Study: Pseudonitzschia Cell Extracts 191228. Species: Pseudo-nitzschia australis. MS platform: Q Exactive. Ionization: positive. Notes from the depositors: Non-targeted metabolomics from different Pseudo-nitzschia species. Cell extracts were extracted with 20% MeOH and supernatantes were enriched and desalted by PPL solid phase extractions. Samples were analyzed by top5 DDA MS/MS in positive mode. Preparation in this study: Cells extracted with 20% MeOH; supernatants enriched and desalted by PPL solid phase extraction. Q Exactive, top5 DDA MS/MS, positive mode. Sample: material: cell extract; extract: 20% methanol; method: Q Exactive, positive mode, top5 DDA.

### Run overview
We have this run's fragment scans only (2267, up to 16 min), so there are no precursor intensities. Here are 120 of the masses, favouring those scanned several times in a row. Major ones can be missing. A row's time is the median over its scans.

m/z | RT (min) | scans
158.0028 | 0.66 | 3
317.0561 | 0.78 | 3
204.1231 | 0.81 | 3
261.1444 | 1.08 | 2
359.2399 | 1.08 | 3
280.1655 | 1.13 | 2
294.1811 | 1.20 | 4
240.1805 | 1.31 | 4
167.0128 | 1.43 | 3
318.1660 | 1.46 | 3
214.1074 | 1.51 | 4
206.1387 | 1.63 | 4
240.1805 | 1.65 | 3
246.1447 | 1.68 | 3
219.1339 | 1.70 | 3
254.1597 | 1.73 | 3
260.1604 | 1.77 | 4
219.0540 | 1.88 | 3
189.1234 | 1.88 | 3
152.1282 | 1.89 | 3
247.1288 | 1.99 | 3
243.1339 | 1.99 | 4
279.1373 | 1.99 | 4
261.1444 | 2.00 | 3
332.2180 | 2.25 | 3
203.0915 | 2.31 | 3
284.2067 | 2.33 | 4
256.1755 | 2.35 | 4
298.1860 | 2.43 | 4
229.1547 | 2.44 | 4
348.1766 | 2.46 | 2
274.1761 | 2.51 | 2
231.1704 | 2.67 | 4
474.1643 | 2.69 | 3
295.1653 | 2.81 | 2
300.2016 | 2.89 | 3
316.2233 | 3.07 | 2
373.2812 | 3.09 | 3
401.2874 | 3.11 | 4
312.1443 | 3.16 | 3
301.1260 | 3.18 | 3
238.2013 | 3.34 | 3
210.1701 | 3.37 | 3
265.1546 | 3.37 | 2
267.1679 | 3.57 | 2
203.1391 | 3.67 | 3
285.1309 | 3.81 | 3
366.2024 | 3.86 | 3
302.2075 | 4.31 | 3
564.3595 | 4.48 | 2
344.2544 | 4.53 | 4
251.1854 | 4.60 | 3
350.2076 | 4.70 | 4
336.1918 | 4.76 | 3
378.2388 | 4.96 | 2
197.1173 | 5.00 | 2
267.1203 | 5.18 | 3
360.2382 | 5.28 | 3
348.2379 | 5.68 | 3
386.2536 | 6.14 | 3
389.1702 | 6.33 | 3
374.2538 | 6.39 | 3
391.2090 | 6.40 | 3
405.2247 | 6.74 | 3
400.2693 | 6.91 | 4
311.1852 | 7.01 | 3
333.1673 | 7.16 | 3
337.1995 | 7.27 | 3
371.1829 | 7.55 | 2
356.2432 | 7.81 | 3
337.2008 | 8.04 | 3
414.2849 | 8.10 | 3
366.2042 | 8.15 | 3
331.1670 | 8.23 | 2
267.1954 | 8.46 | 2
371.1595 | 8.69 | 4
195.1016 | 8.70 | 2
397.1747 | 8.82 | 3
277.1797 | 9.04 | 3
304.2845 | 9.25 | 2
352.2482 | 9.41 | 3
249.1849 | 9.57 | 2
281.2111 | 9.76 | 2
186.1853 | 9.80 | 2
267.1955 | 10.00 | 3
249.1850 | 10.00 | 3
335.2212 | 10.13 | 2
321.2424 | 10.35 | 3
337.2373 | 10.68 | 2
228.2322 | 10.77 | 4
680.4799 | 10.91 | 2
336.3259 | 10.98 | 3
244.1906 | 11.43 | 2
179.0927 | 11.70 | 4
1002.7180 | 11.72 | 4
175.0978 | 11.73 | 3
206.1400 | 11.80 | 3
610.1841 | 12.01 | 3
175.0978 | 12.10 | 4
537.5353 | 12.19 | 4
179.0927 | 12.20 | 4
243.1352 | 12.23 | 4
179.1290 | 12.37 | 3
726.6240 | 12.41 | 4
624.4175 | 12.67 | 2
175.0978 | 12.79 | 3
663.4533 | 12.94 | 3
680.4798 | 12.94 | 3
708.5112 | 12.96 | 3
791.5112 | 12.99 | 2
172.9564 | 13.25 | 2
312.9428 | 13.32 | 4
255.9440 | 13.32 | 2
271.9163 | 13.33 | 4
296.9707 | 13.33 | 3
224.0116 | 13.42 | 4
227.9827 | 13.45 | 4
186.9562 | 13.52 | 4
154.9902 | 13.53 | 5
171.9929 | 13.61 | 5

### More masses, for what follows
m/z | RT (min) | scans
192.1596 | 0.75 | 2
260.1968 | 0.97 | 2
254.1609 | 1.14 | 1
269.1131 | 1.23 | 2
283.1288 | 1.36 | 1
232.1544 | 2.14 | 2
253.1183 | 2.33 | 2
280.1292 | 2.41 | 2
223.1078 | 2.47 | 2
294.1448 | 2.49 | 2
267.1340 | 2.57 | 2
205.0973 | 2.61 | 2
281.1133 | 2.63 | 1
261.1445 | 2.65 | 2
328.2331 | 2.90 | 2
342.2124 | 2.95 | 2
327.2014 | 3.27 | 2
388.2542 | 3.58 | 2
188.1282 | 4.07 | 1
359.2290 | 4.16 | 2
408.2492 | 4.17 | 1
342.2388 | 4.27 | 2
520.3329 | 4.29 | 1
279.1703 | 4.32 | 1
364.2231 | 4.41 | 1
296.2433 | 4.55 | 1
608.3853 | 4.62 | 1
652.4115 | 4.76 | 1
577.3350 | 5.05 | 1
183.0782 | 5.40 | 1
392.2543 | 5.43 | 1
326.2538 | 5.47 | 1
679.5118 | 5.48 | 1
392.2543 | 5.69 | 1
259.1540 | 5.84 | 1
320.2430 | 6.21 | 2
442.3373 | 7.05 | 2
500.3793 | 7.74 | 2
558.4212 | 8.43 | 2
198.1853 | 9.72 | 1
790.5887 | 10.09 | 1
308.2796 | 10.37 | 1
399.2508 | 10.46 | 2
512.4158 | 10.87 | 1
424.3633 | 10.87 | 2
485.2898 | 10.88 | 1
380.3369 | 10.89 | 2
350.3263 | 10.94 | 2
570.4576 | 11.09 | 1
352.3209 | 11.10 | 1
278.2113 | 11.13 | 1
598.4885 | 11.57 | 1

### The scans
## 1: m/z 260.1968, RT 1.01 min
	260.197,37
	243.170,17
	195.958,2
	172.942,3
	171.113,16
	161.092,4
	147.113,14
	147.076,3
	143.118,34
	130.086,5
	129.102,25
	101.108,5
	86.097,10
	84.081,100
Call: Tentative: H-Lys-Leu-OH (C12H25N3O3, [M+H]+), CC(C)CC(NC(=O)C(N)CCCCN)C(=O)O, or a close isomer. Could also be Lysyl-Isoleucine (CCC(C)C(NC(=O)C(N)CCCCN)C(=O)O).
Peak formulas, by exact mass:
84.081 C5H10N+
86.097 C5H12N+
101.108 C5H13N2+
129.102 C6H13N2O+
130.086 C6H12NO2+
147.076 C5H11N2O3+
147.113 C6H15N2O2+
243.170 C12H23N2O3+
260.197 precursor

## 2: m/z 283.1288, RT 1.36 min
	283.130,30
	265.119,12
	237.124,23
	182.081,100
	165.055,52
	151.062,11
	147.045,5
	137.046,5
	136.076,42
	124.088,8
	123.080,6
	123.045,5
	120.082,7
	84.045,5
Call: Tentatively Thr-Tyr, CC(O)C(N)C(=O)NC(Cc1ccc(O)cc1)C(=O)O or a related isomer (C13H18N2O5, [M+H]+). Likely class: Carboxylic acids and derivatives.
Peak formulas, by exact mass:
84.045 C4H6NO+
120.082 C8H10N+
123.045 C7H7O2+
123.080 C8H11O+
136.076 C8H10NO+
147.045 C9H7O2+
165.055 C9H9O3+
182.081 C9H12NO3+
237.124 C12H17N2O3+
265.119 C13H17N2O4+
283.130 precursor

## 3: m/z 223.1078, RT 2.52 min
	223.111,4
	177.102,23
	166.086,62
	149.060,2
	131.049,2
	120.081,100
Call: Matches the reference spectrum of Glycyl-L-phenylalanine. Formula C11H14N2O3, ion [M+H]+, structure NCC(=O)NC(Cc1ccccc1)C(=O)O.
Peak formulas, by exact mass:
120.081 C8H10N+ phenylalanine immonium
131.049 C9H7O+
149.060 C9H9O2+
166.086 C9H12NO2+
177.102 C10H13N2O+

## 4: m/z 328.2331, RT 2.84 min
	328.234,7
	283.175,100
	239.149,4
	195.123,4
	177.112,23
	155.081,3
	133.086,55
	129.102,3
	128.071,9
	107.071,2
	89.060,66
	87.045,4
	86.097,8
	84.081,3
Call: [M+NH4]+ of C14H30O7; best candidate, uncertain: CCOCCOCCOCCOCCOCCOCCO.
Ranked candidates for C14H30O7 [M+NH4]+:
CCOCCOCCOCCOCCOCCOCCO (62%)
not listed (38%)
Peak formulas, by exact mass:
89.060 C4H9O2+
133.086 C6H13O3+
177.112 C8H17O4+
195.123 C8H19O5+
239.149 C10H23O6+
283.175 C12H27O7+
328.234 precursor

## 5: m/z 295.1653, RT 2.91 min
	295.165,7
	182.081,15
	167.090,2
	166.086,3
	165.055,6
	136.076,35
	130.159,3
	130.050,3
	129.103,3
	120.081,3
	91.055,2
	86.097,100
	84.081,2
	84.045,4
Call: Tentatively H-Leu-Tyr-OH, CC(C)CC(N)C(=O)NC(Cc1ccc(O)cc1)C(=O)O or a related isomer (C15H22N2O4, [M+H]+).
Peak formulas, by exact mass:
84.045 C4H6NO+
86.097 C5H12N+
136.076 C8H10NO+
165.055 C9H9O3+
182.081 C9H12NO3+
295.165 precursor

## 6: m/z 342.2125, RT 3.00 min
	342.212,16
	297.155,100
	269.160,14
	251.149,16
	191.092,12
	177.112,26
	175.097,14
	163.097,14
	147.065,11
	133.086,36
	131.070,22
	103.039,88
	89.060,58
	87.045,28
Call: Tentatively CCOC(=O)COCCOCCOCCOCCOCCO or a related isomer (C14H28O8, [M+NH4]+).
Ranked candidates for C14H28O8 [M+NH4]+:
CCOC(=O)COCCOCCOCCOCCOCCO (42%)
not listed (58%)
Peak formulas, by exact mass:
87.045 C4H7O2+
89.060 C4H9O2+
103.039 C4H7O3+
131.070 C6H11O3+
133.086 C6H13O3+
147.065 C6H11O4+
163.097 C7H15O4+
175.097 C8H15O4+
177.112 C8H17O4+
251.149 C11H23O6+
269.160 C11H25O7+
297.155 C12H25O8+
342.212 precursor

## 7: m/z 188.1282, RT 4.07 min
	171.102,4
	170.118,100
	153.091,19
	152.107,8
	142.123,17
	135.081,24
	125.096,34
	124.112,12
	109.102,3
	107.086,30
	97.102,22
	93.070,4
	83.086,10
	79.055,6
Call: [M+H]+ of C9H17NO3; best candidate, uncertain: 9-amino-9-oxononanoic acid, NC(=O)CCCCCCCC(=O)O.
Ranked candidates for C9H17NO3 [M+H]+:
9-amino-9-oxononanoic acid, NC(=O)CCCCCCCC(=O)O (53%)
8-amino-7-oxononanoic acid, CC(N)C(=O)CCCCCC(=O)O (7%)
8-amino-2-methyl-8-oxooctanoic acid, CC(CCCCCC(N)=O)C(=O)O (5%)
not listed (35%)
Peak formulas, by exact mass:
79.055 C6H7+
83.086 C6H11+
93.070 C7H9+
97.102 C7H13+
107.086 C8H11+
124.112 C8H14N+
125.096 C8H13O+
135.081 C9H11O+
142.123 C8H16NO+
152.107 C9H14NO+
153.091 C9H13O2+
170.118 C9H16NO2+

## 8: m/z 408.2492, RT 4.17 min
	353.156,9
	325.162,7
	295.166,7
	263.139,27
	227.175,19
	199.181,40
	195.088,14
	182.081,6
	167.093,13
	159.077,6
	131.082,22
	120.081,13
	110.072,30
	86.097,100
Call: [M+H]+ of C21H33N3O5; probably Leu-Leu-Tyr, CC(C)CC(N)C(=O)NC(CC(C)C)C(=O)NC(Cc1ccc(O)cc1)C(=O)O or a near isomer.
Ranked candidates for C21H33N3O5 [M+H]+:
Leu-Leu-Tyr, CC(C)CC(N)C(=O)NC(CC(C)C)C(=O)NC(Cc1ccc(O)cc1)C(=O)O (20%)
Leu-Ile-Tyr, CCC(C)C(NC(=O)C(N)CC(C)C)C(=O)NC(Cc1ccc(O)cc1)C(=O)O (5%)
Ile-Leu-Tyr, CCC(C)C(N)C(=O)NC(CC(C)C)C(=O)NC(Cc1ccc(O)cc1)C(=O)O (4%)
not listed (71%)
Peak formulas, by exact mass:
86.097 C5H12N+
110.072 C5H8N3+
120.081 C8H10N+
131.082 C5H11N2O2+
159.077 C6H11N2O3+
182.081 C9H12NO3+
199.181 C11H23N2O+
227.175 C12H23N2O2+
263.139 C14H19N2O3+
295.166 C15H23N2O4+

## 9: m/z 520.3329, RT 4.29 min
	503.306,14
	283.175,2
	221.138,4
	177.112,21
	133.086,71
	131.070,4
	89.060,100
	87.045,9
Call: Neutral formula C22H46O12 ([M+NH4]+); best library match undecaethylene glycol, SMILES OCCOCCOCCOCCOCCOCCOCCOCCOCCOCCOCCO.
Peak formulas, by exact mass:
87.045 C4H7O2+
89.060 C4H9O2+
131.070 C6H11O3+
133.086 C6H13O3+
177.112 C8H17O4+
221.138 C10H21O5+
503.306 C22H47O12+

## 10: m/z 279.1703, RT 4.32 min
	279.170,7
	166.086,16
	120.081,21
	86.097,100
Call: Tentatively H-Leu-Phe-OH, CC(C)CC(N)C(=O)NC(Cc1ccccc1)C(=O)O or a related isomer (C15H22N2O3, [M+H]+).
Peak formulas, by exact mass:
86.097 C5H12N+
120.081 C8H10N+
166.086 C9H12NO2+
279.170 precursor

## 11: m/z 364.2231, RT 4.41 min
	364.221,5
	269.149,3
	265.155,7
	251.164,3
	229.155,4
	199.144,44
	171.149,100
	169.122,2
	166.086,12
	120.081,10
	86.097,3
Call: [M+H]+ of C19H29N3O4; probably Val-Val-Phe, CC(C)C(N)C(=O)NC(C(=O)NC(Cc1ccccc1)C(=O)O)C(C)C or a near isomer. Likely class: Polypeptides.
Peak formulas, by exact mass:
120.081 C8H10N+
166.086 C9H12NO2+
171.149 C9H19N2O+
199.144 C10H19N2O2+
265.155 C14H21N2O3+
364.221 precursor

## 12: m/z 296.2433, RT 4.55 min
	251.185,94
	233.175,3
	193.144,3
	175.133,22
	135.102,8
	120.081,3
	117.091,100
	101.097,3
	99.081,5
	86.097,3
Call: [M+NH4]+ of C14H30O5; best candidate, uncertain: CCOCC(C)OCC(C)OCC(C)OCC(C)O.
Ranked candidates for C14H30O5 [M+NH4]+:
CCOCC(C)OCC(C)OCC(C)OCC(C)O (62%)
2-[2-[2-(2-ethoxypropoxy)propoxy]propoxy]propan-1-ol, CCOC(C)COC(C)COC(C)COC(C)CO (6%)
not listed (32%)
Peak formulas, by exact mass:
99.081 C6H11O+
117.091 C6H13O2+
135.102 C6H15O3+
251.185 C12H27O5+

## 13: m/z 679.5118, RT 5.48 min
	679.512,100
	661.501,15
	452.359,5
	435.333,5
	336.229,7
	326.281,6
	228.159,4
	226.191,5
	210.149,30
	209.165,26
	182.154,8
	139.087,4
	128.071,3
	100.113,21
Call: Tentatively O=C1CCCCC(=O)NCCCCCCNC(=O)CCCCC(=O)NCCCCCCNC(=O)CCCCC(=O)NCCCCCCN1 or a related isomer (C36H66N6O6, [M+H]+).
Ranked candidates for C36H66N6O6 [M+H]+:
O=C1CCCCC(=O)NCCCCCCNC(=O)CCCCC(=O)NCCCCCCNC(=O)CCCCC(=O)NCCCCCCN1 (35%)
not listed (65%)
Peak formulas, by exact mass:
100.113 C6H14N+
128.071 C6H10NO2+
139.087 C7H11N2O+
182.154 C11H20NO+
209.165 C12H21N2O+
210.149 C12H20NO2+
226.191 C12H24N3O+
228.159 C12H22NO3+
326.281 C18H36N3O2+
336.229 C18H30N3O3+
435.333 C24H43N4O3+
452.359 C24H46N5O3+
661.501 C36H65N6O5+
679.512 precursor

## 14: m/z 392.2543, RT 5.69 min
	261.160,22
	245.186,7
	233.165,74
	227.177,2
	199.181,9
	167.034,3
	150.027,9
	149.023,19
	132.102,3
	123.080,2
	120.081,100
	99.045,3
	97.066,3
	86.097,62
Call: Tentatively Phe-Leu-Ile, CCC(C)C(NC(=O)C(CC(C)C)NC(=O)C(N)Cc1ccccc1)C(=O)O or a related isomer (C21H33N3O4, [M+H]+). Likely class: Polypeptides.
Peak formulas, by exact mass:
86.097 C5H12N+
120.081 C8H10N+
149.023 C8H5O3+
199.181 C11H23N2O+
233.165 C14H21N2O+
245.186 C12H25N2O3+
261.160 C15H21N2O2+

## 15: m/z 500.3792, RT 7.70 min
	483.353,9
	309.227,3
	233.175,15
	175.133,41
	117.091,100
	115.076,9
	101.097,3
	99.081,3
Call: Likely PPG (8), CC(O)COC(C)COC(C)COC(C)COC(C)COC(C)COC(C)COC(C)CO (C24H50O9, [M+NH4]+).
Ranked candidates for C24H50O9 [M+NH4]+:
PPG (8), CC(O)COC(C)COC(C)COC(C)COC(C)COC(C)COC(C)COC(C)CO (77%)
OCCCOCCCOCCCOCCCOCCCOCCCOCCCOCCCO (5%)
CC(O)COC(C)COC(C)COC(C)COCC(C)OCC(C)OCC(C)OCC(C)O (4%)
not listed (14%)
Peak formulas, by exact mass:
115.076 C6H11O2+
117.091 C6H13O2+
175.133 C9H19O3+
233.175 C12H25O4+
483.353 C24H51O9+

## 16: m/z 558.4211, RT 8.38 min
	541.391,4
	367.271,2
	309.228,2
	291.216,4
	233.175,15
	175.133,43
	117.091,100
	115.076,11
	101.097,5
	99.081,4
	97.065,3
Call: [M+NH4]+ of C27H56O10; best candidate, uncertain: PPG (9), CC(O)COC(C)COC(C)COC(C)COC(C)COC(C)COC(C)COC(C)COC(C)CO. Likely class: Organooxygen compounds.
Ranked candidates for C27H56O10 [M+NH4]+:
PPG (9), CC(O)COC(C)COC(C)COC(C)COC(C)COC(C)COC(C)COC(C)COC(C)CO (67%)
not listed (33%)
Peak formulas, by exact mass:
99.081 C6H11O+
101.097 C6H13O+
115.076 C6H11O2+
117.091 C6H13O2+
175.133 C9H19O3+
233.175 C12H25O4+
291.216 C15H31O5+

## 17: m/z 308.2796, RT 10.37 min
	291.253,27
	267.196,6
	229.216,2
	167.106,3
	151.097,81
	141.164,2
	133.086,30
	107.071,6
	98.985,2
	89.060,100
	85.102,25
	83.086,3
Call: Tentatively 2-[2-(2-decoxyethoxy)ethoxy]ethanol, CCCCCCCCCCOCCOCCOCCO or a related isomer (C16H34O4, [M+NH4]+). Likely class: Organooxygen compounds.
Peak formulas, by exact mass:
85.102 C6H13+
107.071 C4H11O3+
151.097 C6H15O4+
291.253 C16H35O4+

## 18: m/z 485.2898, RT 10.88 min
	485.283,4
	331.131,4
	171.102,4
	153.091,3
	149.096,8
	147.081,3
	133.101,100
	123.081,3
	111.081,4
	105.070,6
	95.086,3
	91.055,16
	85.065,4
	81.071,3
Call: [M+H]+ of C29H40O6; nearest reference CCCc1ccc(C2OC(C(O)CO)C3OC(c4ccc(CCC)cc4)OC(CCC)C3O2)cc1, or a close isomer.
Peak formulas, by exact mass:
91.055 C7H7+
105.070 C8H9+
111.081 C7H11O+
133.101 C10H13+
147.081 C10H11O+
149.096 C10H13O+
153.091 C9H13O2+

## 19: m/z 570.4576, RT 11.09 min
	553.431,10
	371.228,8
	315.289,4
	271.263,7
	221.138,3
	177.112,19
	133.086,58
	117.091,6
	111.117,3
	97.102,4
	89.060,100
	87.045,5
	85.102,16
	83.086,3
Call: Tentatively CCCCCCCCCCCCCOCCOCCOCCOCCOCCOCCOCCOCCO or a related isomer (C29H60O9, [M+NH4]+). Likely class: Organooxygen compounds.
Ranked candidates for C29H60O9 [M+NH4]+:
CCCCCCCCCCCCCOCCOCCOCCOCCOCCOCCOCCOCCO (41%)
CC(C)CCCCCCCCCCOCCOCCOCCOCCOCCOCCOCCOCCO (10%)
not listed (49%)
Peak formulas, by exact mass:
85.102 C6H13+
87.045 C4H7O2+
89.060 C4H9O2+
97.102 C7H13+
117.091 C6H13O2+
133.086 C6H13O3+
177.112 C8H17O4+
271.263 C17H35O2+
371.228 C16H35O9+
553.431 C29H61O9+

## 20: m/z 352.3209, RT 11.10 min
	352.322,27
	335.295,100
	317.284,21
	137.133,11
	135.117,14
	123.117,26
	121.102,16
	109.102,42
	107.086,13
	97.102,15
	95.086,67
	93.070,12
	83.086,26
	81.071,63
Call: A weak lead: FA 22:3, C22H38O2, [M+NH4]+.
Peak formulas, by exact mass:
81.071 C6H9+
83.086 C6H11+
93.070 C7H9+
95.086 C7H11+
97.102 C7H13+
107.086 C8H11+
109.102 C8H13+
121.102 C9H13+
123.117 C9H15+
135.117 C10H15+
137.133 C10H17+
317.284 C22H37O+
335.295 C22H39O2+
352.322 precursor

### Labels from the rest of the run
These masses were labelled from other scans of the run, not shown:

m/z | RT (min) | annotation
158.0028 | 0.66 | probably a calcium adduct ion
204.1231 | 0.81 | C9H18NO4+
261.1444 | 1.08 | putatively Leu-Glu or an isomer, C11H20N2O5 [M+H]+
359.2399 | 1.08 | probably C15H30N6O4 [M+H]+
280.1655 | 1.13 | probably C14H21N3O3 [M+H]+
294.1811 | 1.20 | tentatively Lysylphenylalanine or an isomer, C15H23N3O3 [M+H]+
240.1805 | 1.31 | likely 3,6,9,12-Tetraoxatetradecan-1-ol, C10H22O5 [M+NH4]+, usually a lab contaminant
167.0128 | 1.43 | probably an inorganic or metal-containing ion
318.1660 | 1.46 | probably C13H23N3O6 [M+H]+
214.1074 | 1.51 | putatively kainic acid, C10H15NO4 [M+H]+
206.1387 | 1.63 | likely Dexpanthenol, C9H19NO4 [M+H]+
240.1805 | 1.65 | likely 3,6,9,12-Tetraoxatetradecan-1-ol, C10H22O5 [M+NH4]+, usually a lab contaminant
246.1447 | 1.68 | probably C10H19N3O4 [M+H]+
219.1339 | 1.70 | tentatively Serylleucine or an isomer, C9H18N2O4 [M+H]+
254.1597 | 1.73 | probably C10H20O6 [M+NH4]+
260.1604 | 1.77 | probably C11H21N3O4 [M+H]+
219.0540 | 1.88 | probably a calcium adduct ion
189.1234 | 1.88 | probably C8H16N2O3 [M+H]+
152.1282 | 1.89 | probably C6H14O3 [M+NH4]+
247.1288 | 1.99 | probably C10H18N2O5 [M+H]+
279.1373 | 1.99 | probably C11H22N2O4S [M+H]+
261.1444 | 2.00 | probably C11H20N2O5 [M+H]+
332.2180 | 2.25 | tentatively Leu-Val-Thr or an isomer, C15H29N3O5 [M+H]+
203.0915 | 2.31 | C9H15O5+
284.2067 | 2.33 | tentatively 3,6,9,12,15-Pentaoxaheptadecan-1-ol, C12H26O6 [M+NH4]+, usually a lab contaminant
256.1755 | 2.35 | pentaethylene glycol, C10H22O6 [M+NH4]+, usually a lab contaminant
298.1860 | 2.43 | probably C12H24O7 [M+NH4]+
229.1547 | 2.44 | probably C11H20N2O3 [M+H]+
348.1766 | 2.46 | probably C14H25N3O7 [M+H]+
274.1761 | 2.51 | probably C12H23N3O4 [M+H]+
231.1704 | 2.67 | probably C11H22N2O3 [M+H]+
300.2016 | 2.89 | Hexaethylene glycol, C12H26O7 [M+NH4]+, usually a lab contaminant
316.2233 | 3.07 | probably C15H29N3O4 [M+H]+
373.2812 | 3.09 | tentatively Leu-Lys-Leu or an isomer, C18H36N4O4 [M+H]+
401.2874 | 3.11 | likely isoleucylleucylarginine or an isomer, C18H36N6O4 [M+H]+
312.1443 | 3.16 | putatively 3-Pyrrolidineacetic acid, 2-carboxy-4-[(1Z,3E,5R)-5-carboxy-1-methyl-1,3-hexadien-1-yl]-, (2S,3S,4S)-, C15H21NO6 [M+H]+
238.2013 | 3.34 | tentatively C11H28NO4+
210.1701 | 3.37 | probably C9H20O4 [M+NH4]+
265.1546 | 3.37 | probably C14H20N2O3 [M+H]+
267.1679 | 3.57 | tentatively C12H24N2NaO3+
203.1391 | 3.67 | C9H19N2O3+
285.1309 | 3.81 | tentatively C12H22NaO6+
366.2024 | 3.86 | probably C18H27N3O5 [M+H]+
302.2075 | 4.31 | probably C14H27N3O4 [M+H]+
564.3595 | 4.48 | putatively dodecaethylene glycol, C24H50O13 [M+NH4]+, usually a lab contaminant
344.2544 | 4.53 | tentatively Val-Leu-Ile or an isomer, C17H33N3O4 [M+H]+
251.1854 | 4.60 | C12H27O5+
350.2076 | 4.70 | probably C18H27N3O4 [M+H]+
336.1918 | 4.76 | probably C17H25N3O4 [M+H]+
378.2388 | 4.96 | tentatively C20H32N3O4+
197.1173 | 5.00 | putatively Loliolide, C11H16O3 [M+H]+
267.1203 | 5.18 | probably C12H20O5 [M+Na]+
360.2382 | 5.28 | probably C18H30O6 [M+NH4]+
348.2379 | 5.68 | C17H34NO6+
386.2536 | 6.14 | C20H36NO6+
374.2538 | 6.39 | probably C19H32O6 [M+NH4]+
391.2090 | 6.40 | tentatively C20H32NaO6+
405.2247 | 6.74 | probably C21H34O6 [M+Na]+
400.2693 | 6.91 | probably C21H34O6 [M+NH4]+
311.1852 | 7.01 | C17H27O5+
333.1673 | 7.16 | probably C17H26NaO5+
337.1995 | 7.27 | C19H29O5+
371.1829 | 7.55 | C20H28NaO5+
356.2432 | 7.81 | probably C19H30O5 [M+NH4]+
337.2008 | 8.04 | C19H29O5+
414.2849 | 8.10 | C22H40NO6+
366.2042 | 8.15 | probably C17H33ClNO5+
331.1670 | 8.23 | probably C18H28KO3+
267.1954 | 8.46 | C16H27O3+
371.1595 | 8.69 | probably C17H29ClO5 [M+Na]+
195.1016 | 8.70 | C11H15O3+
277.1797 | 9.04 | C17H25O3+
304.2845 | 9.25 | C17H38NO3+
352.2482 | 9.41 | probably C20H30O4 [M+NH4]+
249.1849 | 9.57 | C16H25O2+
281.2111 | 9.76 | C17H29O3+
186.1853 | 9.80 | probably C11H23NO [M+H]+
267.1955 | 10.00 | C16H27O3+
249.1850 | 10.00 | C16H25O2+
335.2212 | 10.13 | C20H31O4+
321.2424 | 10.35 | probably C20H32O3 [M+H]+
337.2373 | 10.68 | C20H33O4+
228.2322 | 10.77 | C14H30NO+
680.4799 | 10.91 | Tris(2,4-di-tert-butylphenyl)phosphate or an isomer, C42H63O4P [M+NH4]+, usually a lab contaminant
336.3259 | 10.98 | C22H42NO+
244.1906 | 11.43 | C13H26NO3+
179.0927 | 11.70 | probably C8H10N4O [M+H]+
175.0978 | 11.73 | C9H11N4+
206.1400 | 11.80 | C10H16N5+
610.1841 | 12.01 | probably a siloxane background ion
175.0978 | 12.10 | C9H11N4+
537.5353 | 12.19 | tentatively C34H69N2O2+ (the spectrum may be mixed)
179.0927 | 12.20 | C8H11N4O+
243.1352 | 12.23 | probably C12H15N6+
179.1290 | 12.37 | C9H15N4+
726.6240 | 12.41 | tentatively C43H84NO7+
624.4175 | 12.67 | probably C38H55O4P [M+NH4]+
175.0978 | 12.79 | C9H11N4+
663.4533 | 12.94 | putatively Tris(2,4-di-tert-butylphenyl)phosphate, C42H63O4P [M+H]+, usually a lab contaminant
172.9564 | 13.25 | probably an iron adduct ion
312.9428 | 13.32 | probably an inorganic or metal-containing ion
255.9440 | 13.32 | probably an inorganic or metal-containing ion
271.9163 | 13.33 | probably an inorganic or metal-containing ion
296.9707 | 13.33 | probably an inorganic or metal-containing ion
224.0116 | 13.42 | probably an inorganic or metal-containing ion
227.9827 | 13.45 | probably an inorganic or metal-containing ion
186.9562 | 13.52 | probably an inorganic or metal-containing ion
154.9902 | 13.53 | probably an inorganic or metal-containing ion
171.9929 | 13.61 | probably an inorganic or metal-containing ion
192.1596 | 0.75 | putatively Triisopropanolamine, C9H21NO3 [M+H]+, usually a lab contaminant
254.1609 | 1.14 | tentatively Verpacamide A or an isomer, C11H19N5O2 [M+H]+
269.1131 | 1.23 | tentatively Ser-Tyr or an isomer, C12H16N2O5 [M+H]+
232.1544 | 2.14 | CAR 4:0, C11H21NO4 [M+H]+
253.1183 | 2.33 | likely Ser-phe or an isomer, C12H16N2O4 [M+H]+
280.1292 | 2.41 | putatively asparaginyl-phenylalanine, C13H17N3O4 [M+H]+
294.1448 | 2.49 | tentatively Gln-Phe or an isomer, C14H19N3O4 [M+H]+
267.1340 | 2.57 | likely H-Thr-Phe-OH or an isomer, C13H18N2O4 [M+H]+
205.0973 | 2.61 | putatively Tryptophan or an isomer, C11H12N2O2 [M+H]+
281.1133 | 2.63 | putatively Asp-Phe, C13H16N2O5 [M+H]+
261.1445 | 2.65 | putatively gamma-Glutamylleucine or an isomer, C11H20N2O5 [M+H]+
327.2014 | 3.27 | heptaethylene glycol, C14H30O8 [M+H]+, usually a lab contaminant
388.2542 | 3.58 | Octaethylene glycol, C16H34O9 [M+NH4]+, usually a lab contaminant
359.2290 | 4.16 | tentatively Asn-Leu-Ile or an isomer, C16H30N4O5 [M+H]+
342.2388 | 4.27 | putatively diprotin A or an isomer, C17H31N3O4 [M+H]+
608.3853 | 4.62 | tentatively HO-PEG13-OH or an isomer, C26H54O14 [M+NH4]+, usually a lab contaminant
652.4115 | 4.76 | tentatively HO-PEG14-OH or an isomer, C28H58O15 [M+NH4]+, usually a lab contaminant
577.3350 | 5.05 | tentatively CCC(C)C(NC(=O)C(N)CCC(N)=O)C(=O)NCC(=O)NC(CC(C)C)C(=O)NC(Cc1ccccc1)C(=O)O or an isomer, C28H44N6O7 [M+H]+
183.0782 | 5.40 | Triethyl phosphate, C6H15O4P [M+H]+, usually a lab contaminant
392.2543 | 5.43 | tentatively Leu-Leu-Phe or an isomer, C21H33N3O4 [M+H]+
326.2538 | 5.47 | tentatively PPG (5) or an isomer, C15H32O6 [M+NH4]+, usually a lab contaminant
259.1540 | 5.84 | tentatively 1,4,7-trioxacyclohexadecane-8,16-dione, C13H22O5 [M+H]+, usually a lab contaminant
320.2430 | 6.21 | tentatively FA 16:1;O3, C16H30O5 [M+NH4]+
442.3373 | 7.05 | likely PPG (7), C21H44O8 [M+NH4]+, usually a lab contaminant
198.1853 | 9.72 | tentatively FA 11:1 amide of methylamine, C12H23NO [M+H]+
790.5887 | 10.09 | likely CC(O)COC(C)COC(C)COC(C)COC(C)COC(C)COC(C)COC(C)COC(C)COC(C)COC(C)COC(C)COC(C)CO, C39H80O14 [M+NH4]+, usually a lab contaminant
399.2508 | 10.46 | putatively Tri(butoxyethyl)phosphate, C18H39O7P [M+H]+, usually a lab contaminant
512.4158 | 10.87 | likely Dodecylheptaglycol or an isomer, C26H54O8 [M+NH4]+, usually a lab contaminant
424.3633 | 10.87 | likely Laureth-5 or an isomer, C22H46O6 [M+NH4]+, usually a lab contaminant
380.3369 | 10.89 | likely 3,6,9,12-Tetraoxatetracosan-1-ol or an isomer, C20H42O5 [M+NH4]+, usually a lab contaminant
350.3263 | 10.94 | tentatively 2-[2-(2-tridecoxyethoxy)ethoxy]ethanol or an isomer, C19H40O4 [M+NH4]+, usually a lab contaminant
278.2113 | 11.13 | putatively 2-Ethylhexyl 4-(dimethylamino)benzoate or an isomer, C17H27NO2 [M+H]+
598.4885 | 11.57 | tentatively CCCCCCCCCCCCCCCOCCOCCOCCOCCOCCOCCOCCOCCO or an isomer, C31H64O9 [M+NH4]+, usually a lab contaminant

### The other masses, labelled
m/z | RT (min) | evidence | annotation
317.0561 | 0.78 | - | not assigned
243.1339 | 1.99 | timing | probably [M+H-H2O]+ of the molecule that gives 261.1444 (C11H20N2O5)
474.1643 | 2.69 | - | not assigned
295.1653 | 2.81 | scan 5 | tentatively H-Leu-Tyr-OH or an isomer, C15H22N2O4 [M+H]+
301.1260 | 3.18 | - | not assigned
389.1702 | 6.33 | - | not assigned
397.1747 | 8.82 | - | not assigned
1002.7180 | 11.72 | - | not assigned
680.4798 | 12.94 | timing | probably [M+NH4]+ of the molecule that gives 663.4533 (putatively Tris(2,4-di-tert-butylphenyl)phosphate), usually a lab contaminant
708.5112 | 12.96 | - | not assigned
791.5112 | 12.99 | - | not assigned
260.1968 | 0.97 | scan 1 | tentatively H-Lys-Leu-OH or an isomer, C12H25N3O3 [M+H]+
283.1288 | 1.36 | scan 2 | tentatively Thr-Tyr or an isomer, C13H18N2O5 [M+H]+
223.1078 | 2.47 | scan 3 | putatively Glycyl-L-phenylalanine, C11H14N2O3 [M+H]+
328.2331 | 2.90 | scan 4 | tentatively CCOCCOCCOCCOCCOCCOCCO, C14H30O7 [M+NH4]+, usually a lab contaminant
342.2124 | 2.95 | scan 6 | tentatively CCOC(=O)COCCOCCOCCOCCOCCO or an isomer, C14H28O8 [M+NH4]+, usually a lab contaminant
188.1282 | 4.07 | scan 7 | tentatively 9-amino-9-oxononanoic acid, C9H17NO3 [M+H]+
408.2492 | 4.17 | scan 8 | likely Leu-Leu-Tyr or an isomer, C21H33N3O5 [M+H]+
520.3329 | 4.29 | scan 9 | putatively undecaethylene glycol, C22H46O12 [M+NH4]+, usually a lab contaminant
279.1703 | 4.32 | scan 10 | tentatively H-Leu-Phe-OH or an isomer, C15H22N2O3 [M+H]+
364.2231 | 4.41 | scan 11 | likely Val-Val-Phe or an isomer, C19H29N3O4 [M+H]+
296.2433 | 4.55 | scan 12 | tentatively CCOCC(C)OCC(C)OCC(C)OCC(C)O, C14H30O5 [M+NH4]+, usually a lab contaminant
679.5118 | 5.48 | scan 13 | tentatively O=C1CCCCC(=O)NCCCCCCNC(=O)CCCCC(=O)NCCCCCCNC(=O)CCCCC(=O)NCCCCCCN1 or an isomer, C36H66N6O6 [M+H]+, usually a lab contaminant
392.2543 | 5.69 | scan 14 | tentatively Phe-Leu-Ile or an isomer, C21H33N3O4 [M+H]+
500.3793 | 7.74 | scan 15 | likely PPG (8), C24H50O9 [M+NH4]+, usually a lab contaminant
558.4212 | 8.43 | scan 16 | tentatively PPG (9), C27H56O10 [M+NH4]+, usually a lab contaminant
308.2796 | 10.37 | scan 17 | tentatively 2-[2-(2-decoxyethoxy)ethoxy]ethanol or an isomer, C16H34O4 [M+NH4]+, usually a lab contaminant
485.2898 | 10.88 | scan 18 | tentatively CCCc1ccc(C2OC(C(O)CO)C3OC(c4ccc(CCC)cc4)OC(CCC)C3O2)cc1 or an isomer, C29H40O6 [M+H]+
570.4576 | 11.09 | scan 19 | tentatively CCCCCCCCCCCCCOCCOCCOCCOCCOCCOCCOCCOCCO or an isomer, C29H60O9 [M+NH4]+, usually a lab contaminant
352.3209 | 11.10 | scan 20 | tentatively FA 22:3, C22H38O2 [M+NH4]+

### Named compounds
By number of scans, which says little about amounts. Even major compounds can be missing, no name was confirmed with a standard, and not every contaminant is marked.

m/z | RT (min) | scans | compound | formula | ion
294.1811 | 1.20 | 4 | tentatively Lysylphenylalanine or an isomer | C15H23N3O3 | [M+H]+
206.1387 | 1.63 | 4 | likely Dexpanthenol | C9H19NO4 | [M+H]+
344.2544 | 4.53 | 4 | tentatively Val-Leu-Ile or an isomer | C17H33N3O4 | [M+H]+
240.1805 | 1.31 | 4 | likely 3,6,9,12-Tetraoxatetradecan-1-ol, usually a lab contaminant | C10H22O5 | [M+NH4]+
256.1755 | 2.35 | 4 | pentaethylene glycol, usually a lab contaminant | C10H22O6 | [M+NH4]+
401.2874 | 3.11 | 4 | likely isoleucylleucylarginine or an isomer | C18H36N6O4 | [M+H]+
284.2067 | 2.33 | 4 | tentatively 3,6,9,12,15-Pentaoxaheptadecan-1-ol, usually a lab contaminant | C12H26O6 | [M+NH4]+
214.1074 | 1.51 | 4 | putatively kainic acid | C10H15NO4 | [M+H]+
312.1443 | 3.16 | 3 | putatively 3-Pyrrolidineacetic acid, 2-carboxy-4-[(1Z,3E,5R)-5-carboxy-1-methyl-1,3-hexadien-1-yl]-, (2S,3S,4S)- | C15H21NO6 | [M+H]+
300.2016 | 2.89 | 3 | Hexaethylene glycol, usually a lab contaminant | C12H26O7 | [M+NH4]+
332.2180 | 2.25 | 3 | tentatively Leu-Val-Thr or an isomer | C15H29N3O5 | [M+H]+
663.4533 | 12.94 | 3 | putatively Tris(2,4-di-tert-butylphenyl)phosphate, usually a lab contaminant | C42H63O4P | [M+H]+
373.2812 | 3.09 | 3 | tentatively Leu-Lys-Leu or an isomer | C18H36N4O4 | [M+H]+
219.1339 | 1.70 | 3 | tentatively Serylleucine or an isomer | C9H18N2O4 | [M+H]+
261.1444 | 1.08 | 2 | putatively Leu-Glu or an isomer | C11H20N2O5 | [M+H]+
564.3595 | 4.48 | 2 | putatively dodecaethylene glycol, usually a lab contaminant | C24H50O13 | [M+NH4]+
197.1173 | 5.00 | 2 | putatively Loliolide | C11H16O3 | [M+H]+
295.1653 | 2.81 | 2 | tentatively H-Leu-Tyr-OH or an isomer | C15H22N2O4 | [M+H]+
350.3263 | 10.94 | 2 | tentatively 2-[2-(2-tridecoxyethoxy)ethoxy]ethanol or an isomer, usually a lab contaminant | C19H40O4 | [M+NH4]+
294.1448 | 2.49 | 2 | tentatively Gln-Phe or an isomer | C14H19N3O4 | [M+H]+
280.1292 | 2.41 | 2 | putatively asparaginyl-phenylalanine | C13H17N3O4 | [M+H]+
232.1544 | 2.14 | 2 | CAR 4:0 | C11H21NO4 | [M+H]+
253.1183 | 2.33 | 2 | likely Ser-phe or an isomer | C12H16N2O4 | [M+H]+
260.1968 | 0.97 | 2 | tentatively H-Lys-Leu-OH or an isomer | C12H25N3O3 | [M+H]+
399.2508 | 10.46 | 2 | putatively Tri(butoxyethyl)phosphate, usually a lab contaminant | C18H39O7P | [M+H]+
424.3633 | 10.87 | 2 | likely Laureth-5 or an isomer, usually a lab contaminant | C22H46O6 | [M+NH4]+
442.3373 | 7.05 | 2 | likely PPG (7), usually a lab contaminant | C21H44O8 | [M+NH4]+
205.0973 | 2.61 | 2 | putatively Tryptophan or an isomer | C11H12N2O2 | [M+H]+
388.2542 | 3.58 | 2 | Octaethylene glycol, usually a lab contaminant | C16H34O9 | [M+NH4]+
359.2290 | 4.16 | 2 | tentatively Asn-Leu-Ile or an isomer | C16H30N4O5 | [M+H]+
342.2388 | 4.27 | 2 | putatively diprotin A or an isomer | C17H31N3O4 | [M+H]+
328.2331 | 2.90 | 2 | tentatively CCOCCOCCOCCOCCOCCOCCO, usually a lab contaminant | C14H30O7 | [M+NH4]+
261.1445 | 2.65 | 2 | putatively gamma-Glutamylleucine or an isomer | C11H20N2O5 | [M+H]+
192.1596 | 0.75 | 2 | putatively Triisopropanolamine, usually a lab contaminant | C9H21NO3 | [M+H]+
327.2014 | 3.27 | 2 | heptaethylene glycol, usually a lab contaminant | C14H30O8 | [M+H]+
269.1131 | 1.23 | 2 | tentatively Ser-Tyr or an isomer | C12H16N2O5 | [M+H]+
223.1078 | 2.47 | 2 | putatively Glycyl-L-phenylalanine | C11H14N2O3 | [M+H]+
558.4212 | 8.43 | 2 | tentatively PPG (9), usually a lab contaminant | C27H56O10 | [M+NH4]+
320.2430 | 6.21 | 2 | tentatively FA 16:1;O3 | C16H30O5 | [M+NH4]+
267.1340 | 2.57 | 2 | likely H-Thr-Phe-OH or an isomer | C13H18N2O4 | [M+H]+
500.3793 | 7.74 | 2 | likely PPG (8), usually a lab contaminant | C24H50O9 | [M+NH4]+
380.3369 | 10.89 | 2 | likely 3,6,9,12-Tetraoxatetracosan-1-ol or an isomer, usually a lab contaminant | C20H42O5 | [M+NH4]+
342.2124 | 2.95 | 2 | tentatively CCOC(=O)COCCOCCOCCOCCOCCO or an isomer, usually a lab contaminant | C14H28O8 | [M+NH4]+
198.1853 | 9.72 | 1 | tentatively FA 11:1 amide of methylamine | C12H23NO | [M+H]+
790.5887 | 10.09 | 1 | likely CC(O)COC(C)COC(C)COC(C)COC(C)COC(C)COC(C)COC(C)COC(C)COC(C)COC(C)COC(C)COC(C)CO, usually a lab contaminant | C39H80O14 | [M+NH4]+
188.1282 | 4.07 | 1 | tentatively 9-amino-9-oxononanoic acid | C9H17NO3 | [M+H]+
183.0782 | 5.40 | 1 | Triethyl phosphate, usually a lab contaminant | C6H15O4P | [M+H]+
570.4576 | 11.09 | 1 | tentatively CCCCCCCCCCCCCOCCOCCOCCOCCOCCOCCOCCOCCO or an isomer, usually a lab contaminant | C29H60O9 | [M+NH4]+
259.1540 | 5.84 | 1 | tentatively 1,4,7-trioxacyclohexadecane-8,16-dione, usually a lab contaminant | C13H22O5 | [M+H]+
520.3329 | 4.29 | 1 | putatively undecaethylene glycol, usually a lab contaminant | C22H46O12 | [M+NH4]+
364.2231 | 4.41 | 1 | likely Val-Val-Phe or an isomer | C19H29N3O4 | [M+H]+
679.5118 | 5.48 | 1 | tentatively O=C1CCCCC(=O)NCCCCCCNC(=O)CCCCC(=O)NCCCCCCNC(=O)CCCCC(=O)NCCCCCCN1 or an isomer, usually a lab contaminant | C36H66N6O6 | [M+H]+
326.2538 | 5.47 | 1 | tentatively PPG (5) or an isomer, usually a lab contaminant | C15H32O6 | [M+NH4]+
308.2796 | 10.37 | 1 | tentatively 2-[2-(2-decoxyethoxy)ethoxy]ethanol or an isomer, usually a lab contaminant | C16H34O4 | [M+NH4]+
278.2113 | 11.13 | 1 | putatively 2-Ethylhexyl 4-(dimethylamino)benzoate or an isomer | C17H27NO2 | [M+H]+
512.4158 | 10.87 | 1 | likely Dodecylheptaglycol or an isomer, usually a lab contaminant | C26H54O8 | [M+NH4]+
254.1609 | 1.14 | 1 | tentatively Verpacamide A or an isomer | C11H19N5O2 | [M+H]+
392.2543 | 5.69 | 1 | tentatively Phe-Leu-Ile or an isomer | C21H33N3O4 | [M+H]+
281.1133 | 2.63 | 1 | putatively Asp-Phe | C13H16N2O5 | [M+H]+
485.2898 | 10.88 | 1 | tentatively CCCc1ccc(C2OC(C(O)CO)C3OC(c4ccc(CCC)cc4)OC(CCC)C3O2)cc1 or an isomer | C29H40O6 | [M+H]+
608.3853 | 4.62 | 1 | tentatively HO-PEG13-OH or an isomer, usually a lab contaminant | C26H54O14 | [M+NH4]+
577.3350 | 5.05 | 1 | tentatively CCC(C)C(NC(=O)C(N)CCC(N)=O)C(=O)NCC(=O)NC(CC(C)C)C(=O)NC(Cc1ccccc1)C(=O)O or an isomer | C28H44N6O7 | [M+H]+
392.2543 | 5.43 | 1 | tentatively Leu-Leu-Phe or an isomer | C21H33N3O4 | [M+H]+
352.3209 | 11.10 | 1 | tentatively FA 22:3 | C22H38O2 | [M+NH4]+
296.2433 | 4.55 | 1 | tentatively CCOCC(C)OCC(C)OCC(C)OCC(C)O, usually a lab contaminant | C14H30O5 | [M+NH4]+
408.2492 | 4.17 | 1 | likely Leu-Leu-Tyr or an isomer | C21H33N3O5 | [M+H]+
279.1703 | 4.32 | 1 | tentatively H-Leu-Phe-OH or an isomer | C15H22N2O3 | [M+H]+
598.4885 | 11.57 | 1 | tentatively CCCCCCCCCCCCCCCOCCOCCOCCOCCOCCOCCOCCOCCO or an isomer, usually a lab contaminant | C31H64O9 | [M+NH4]+
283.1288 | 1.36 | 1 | tentatively Thr-Tyr or an isomer | C13H18N2O5 | [M+H]+
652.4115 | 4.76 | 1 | tentatively HO-PEG14-OH or an isomer, usually a lab contaminant | C28H58O15 | [M+NH4]+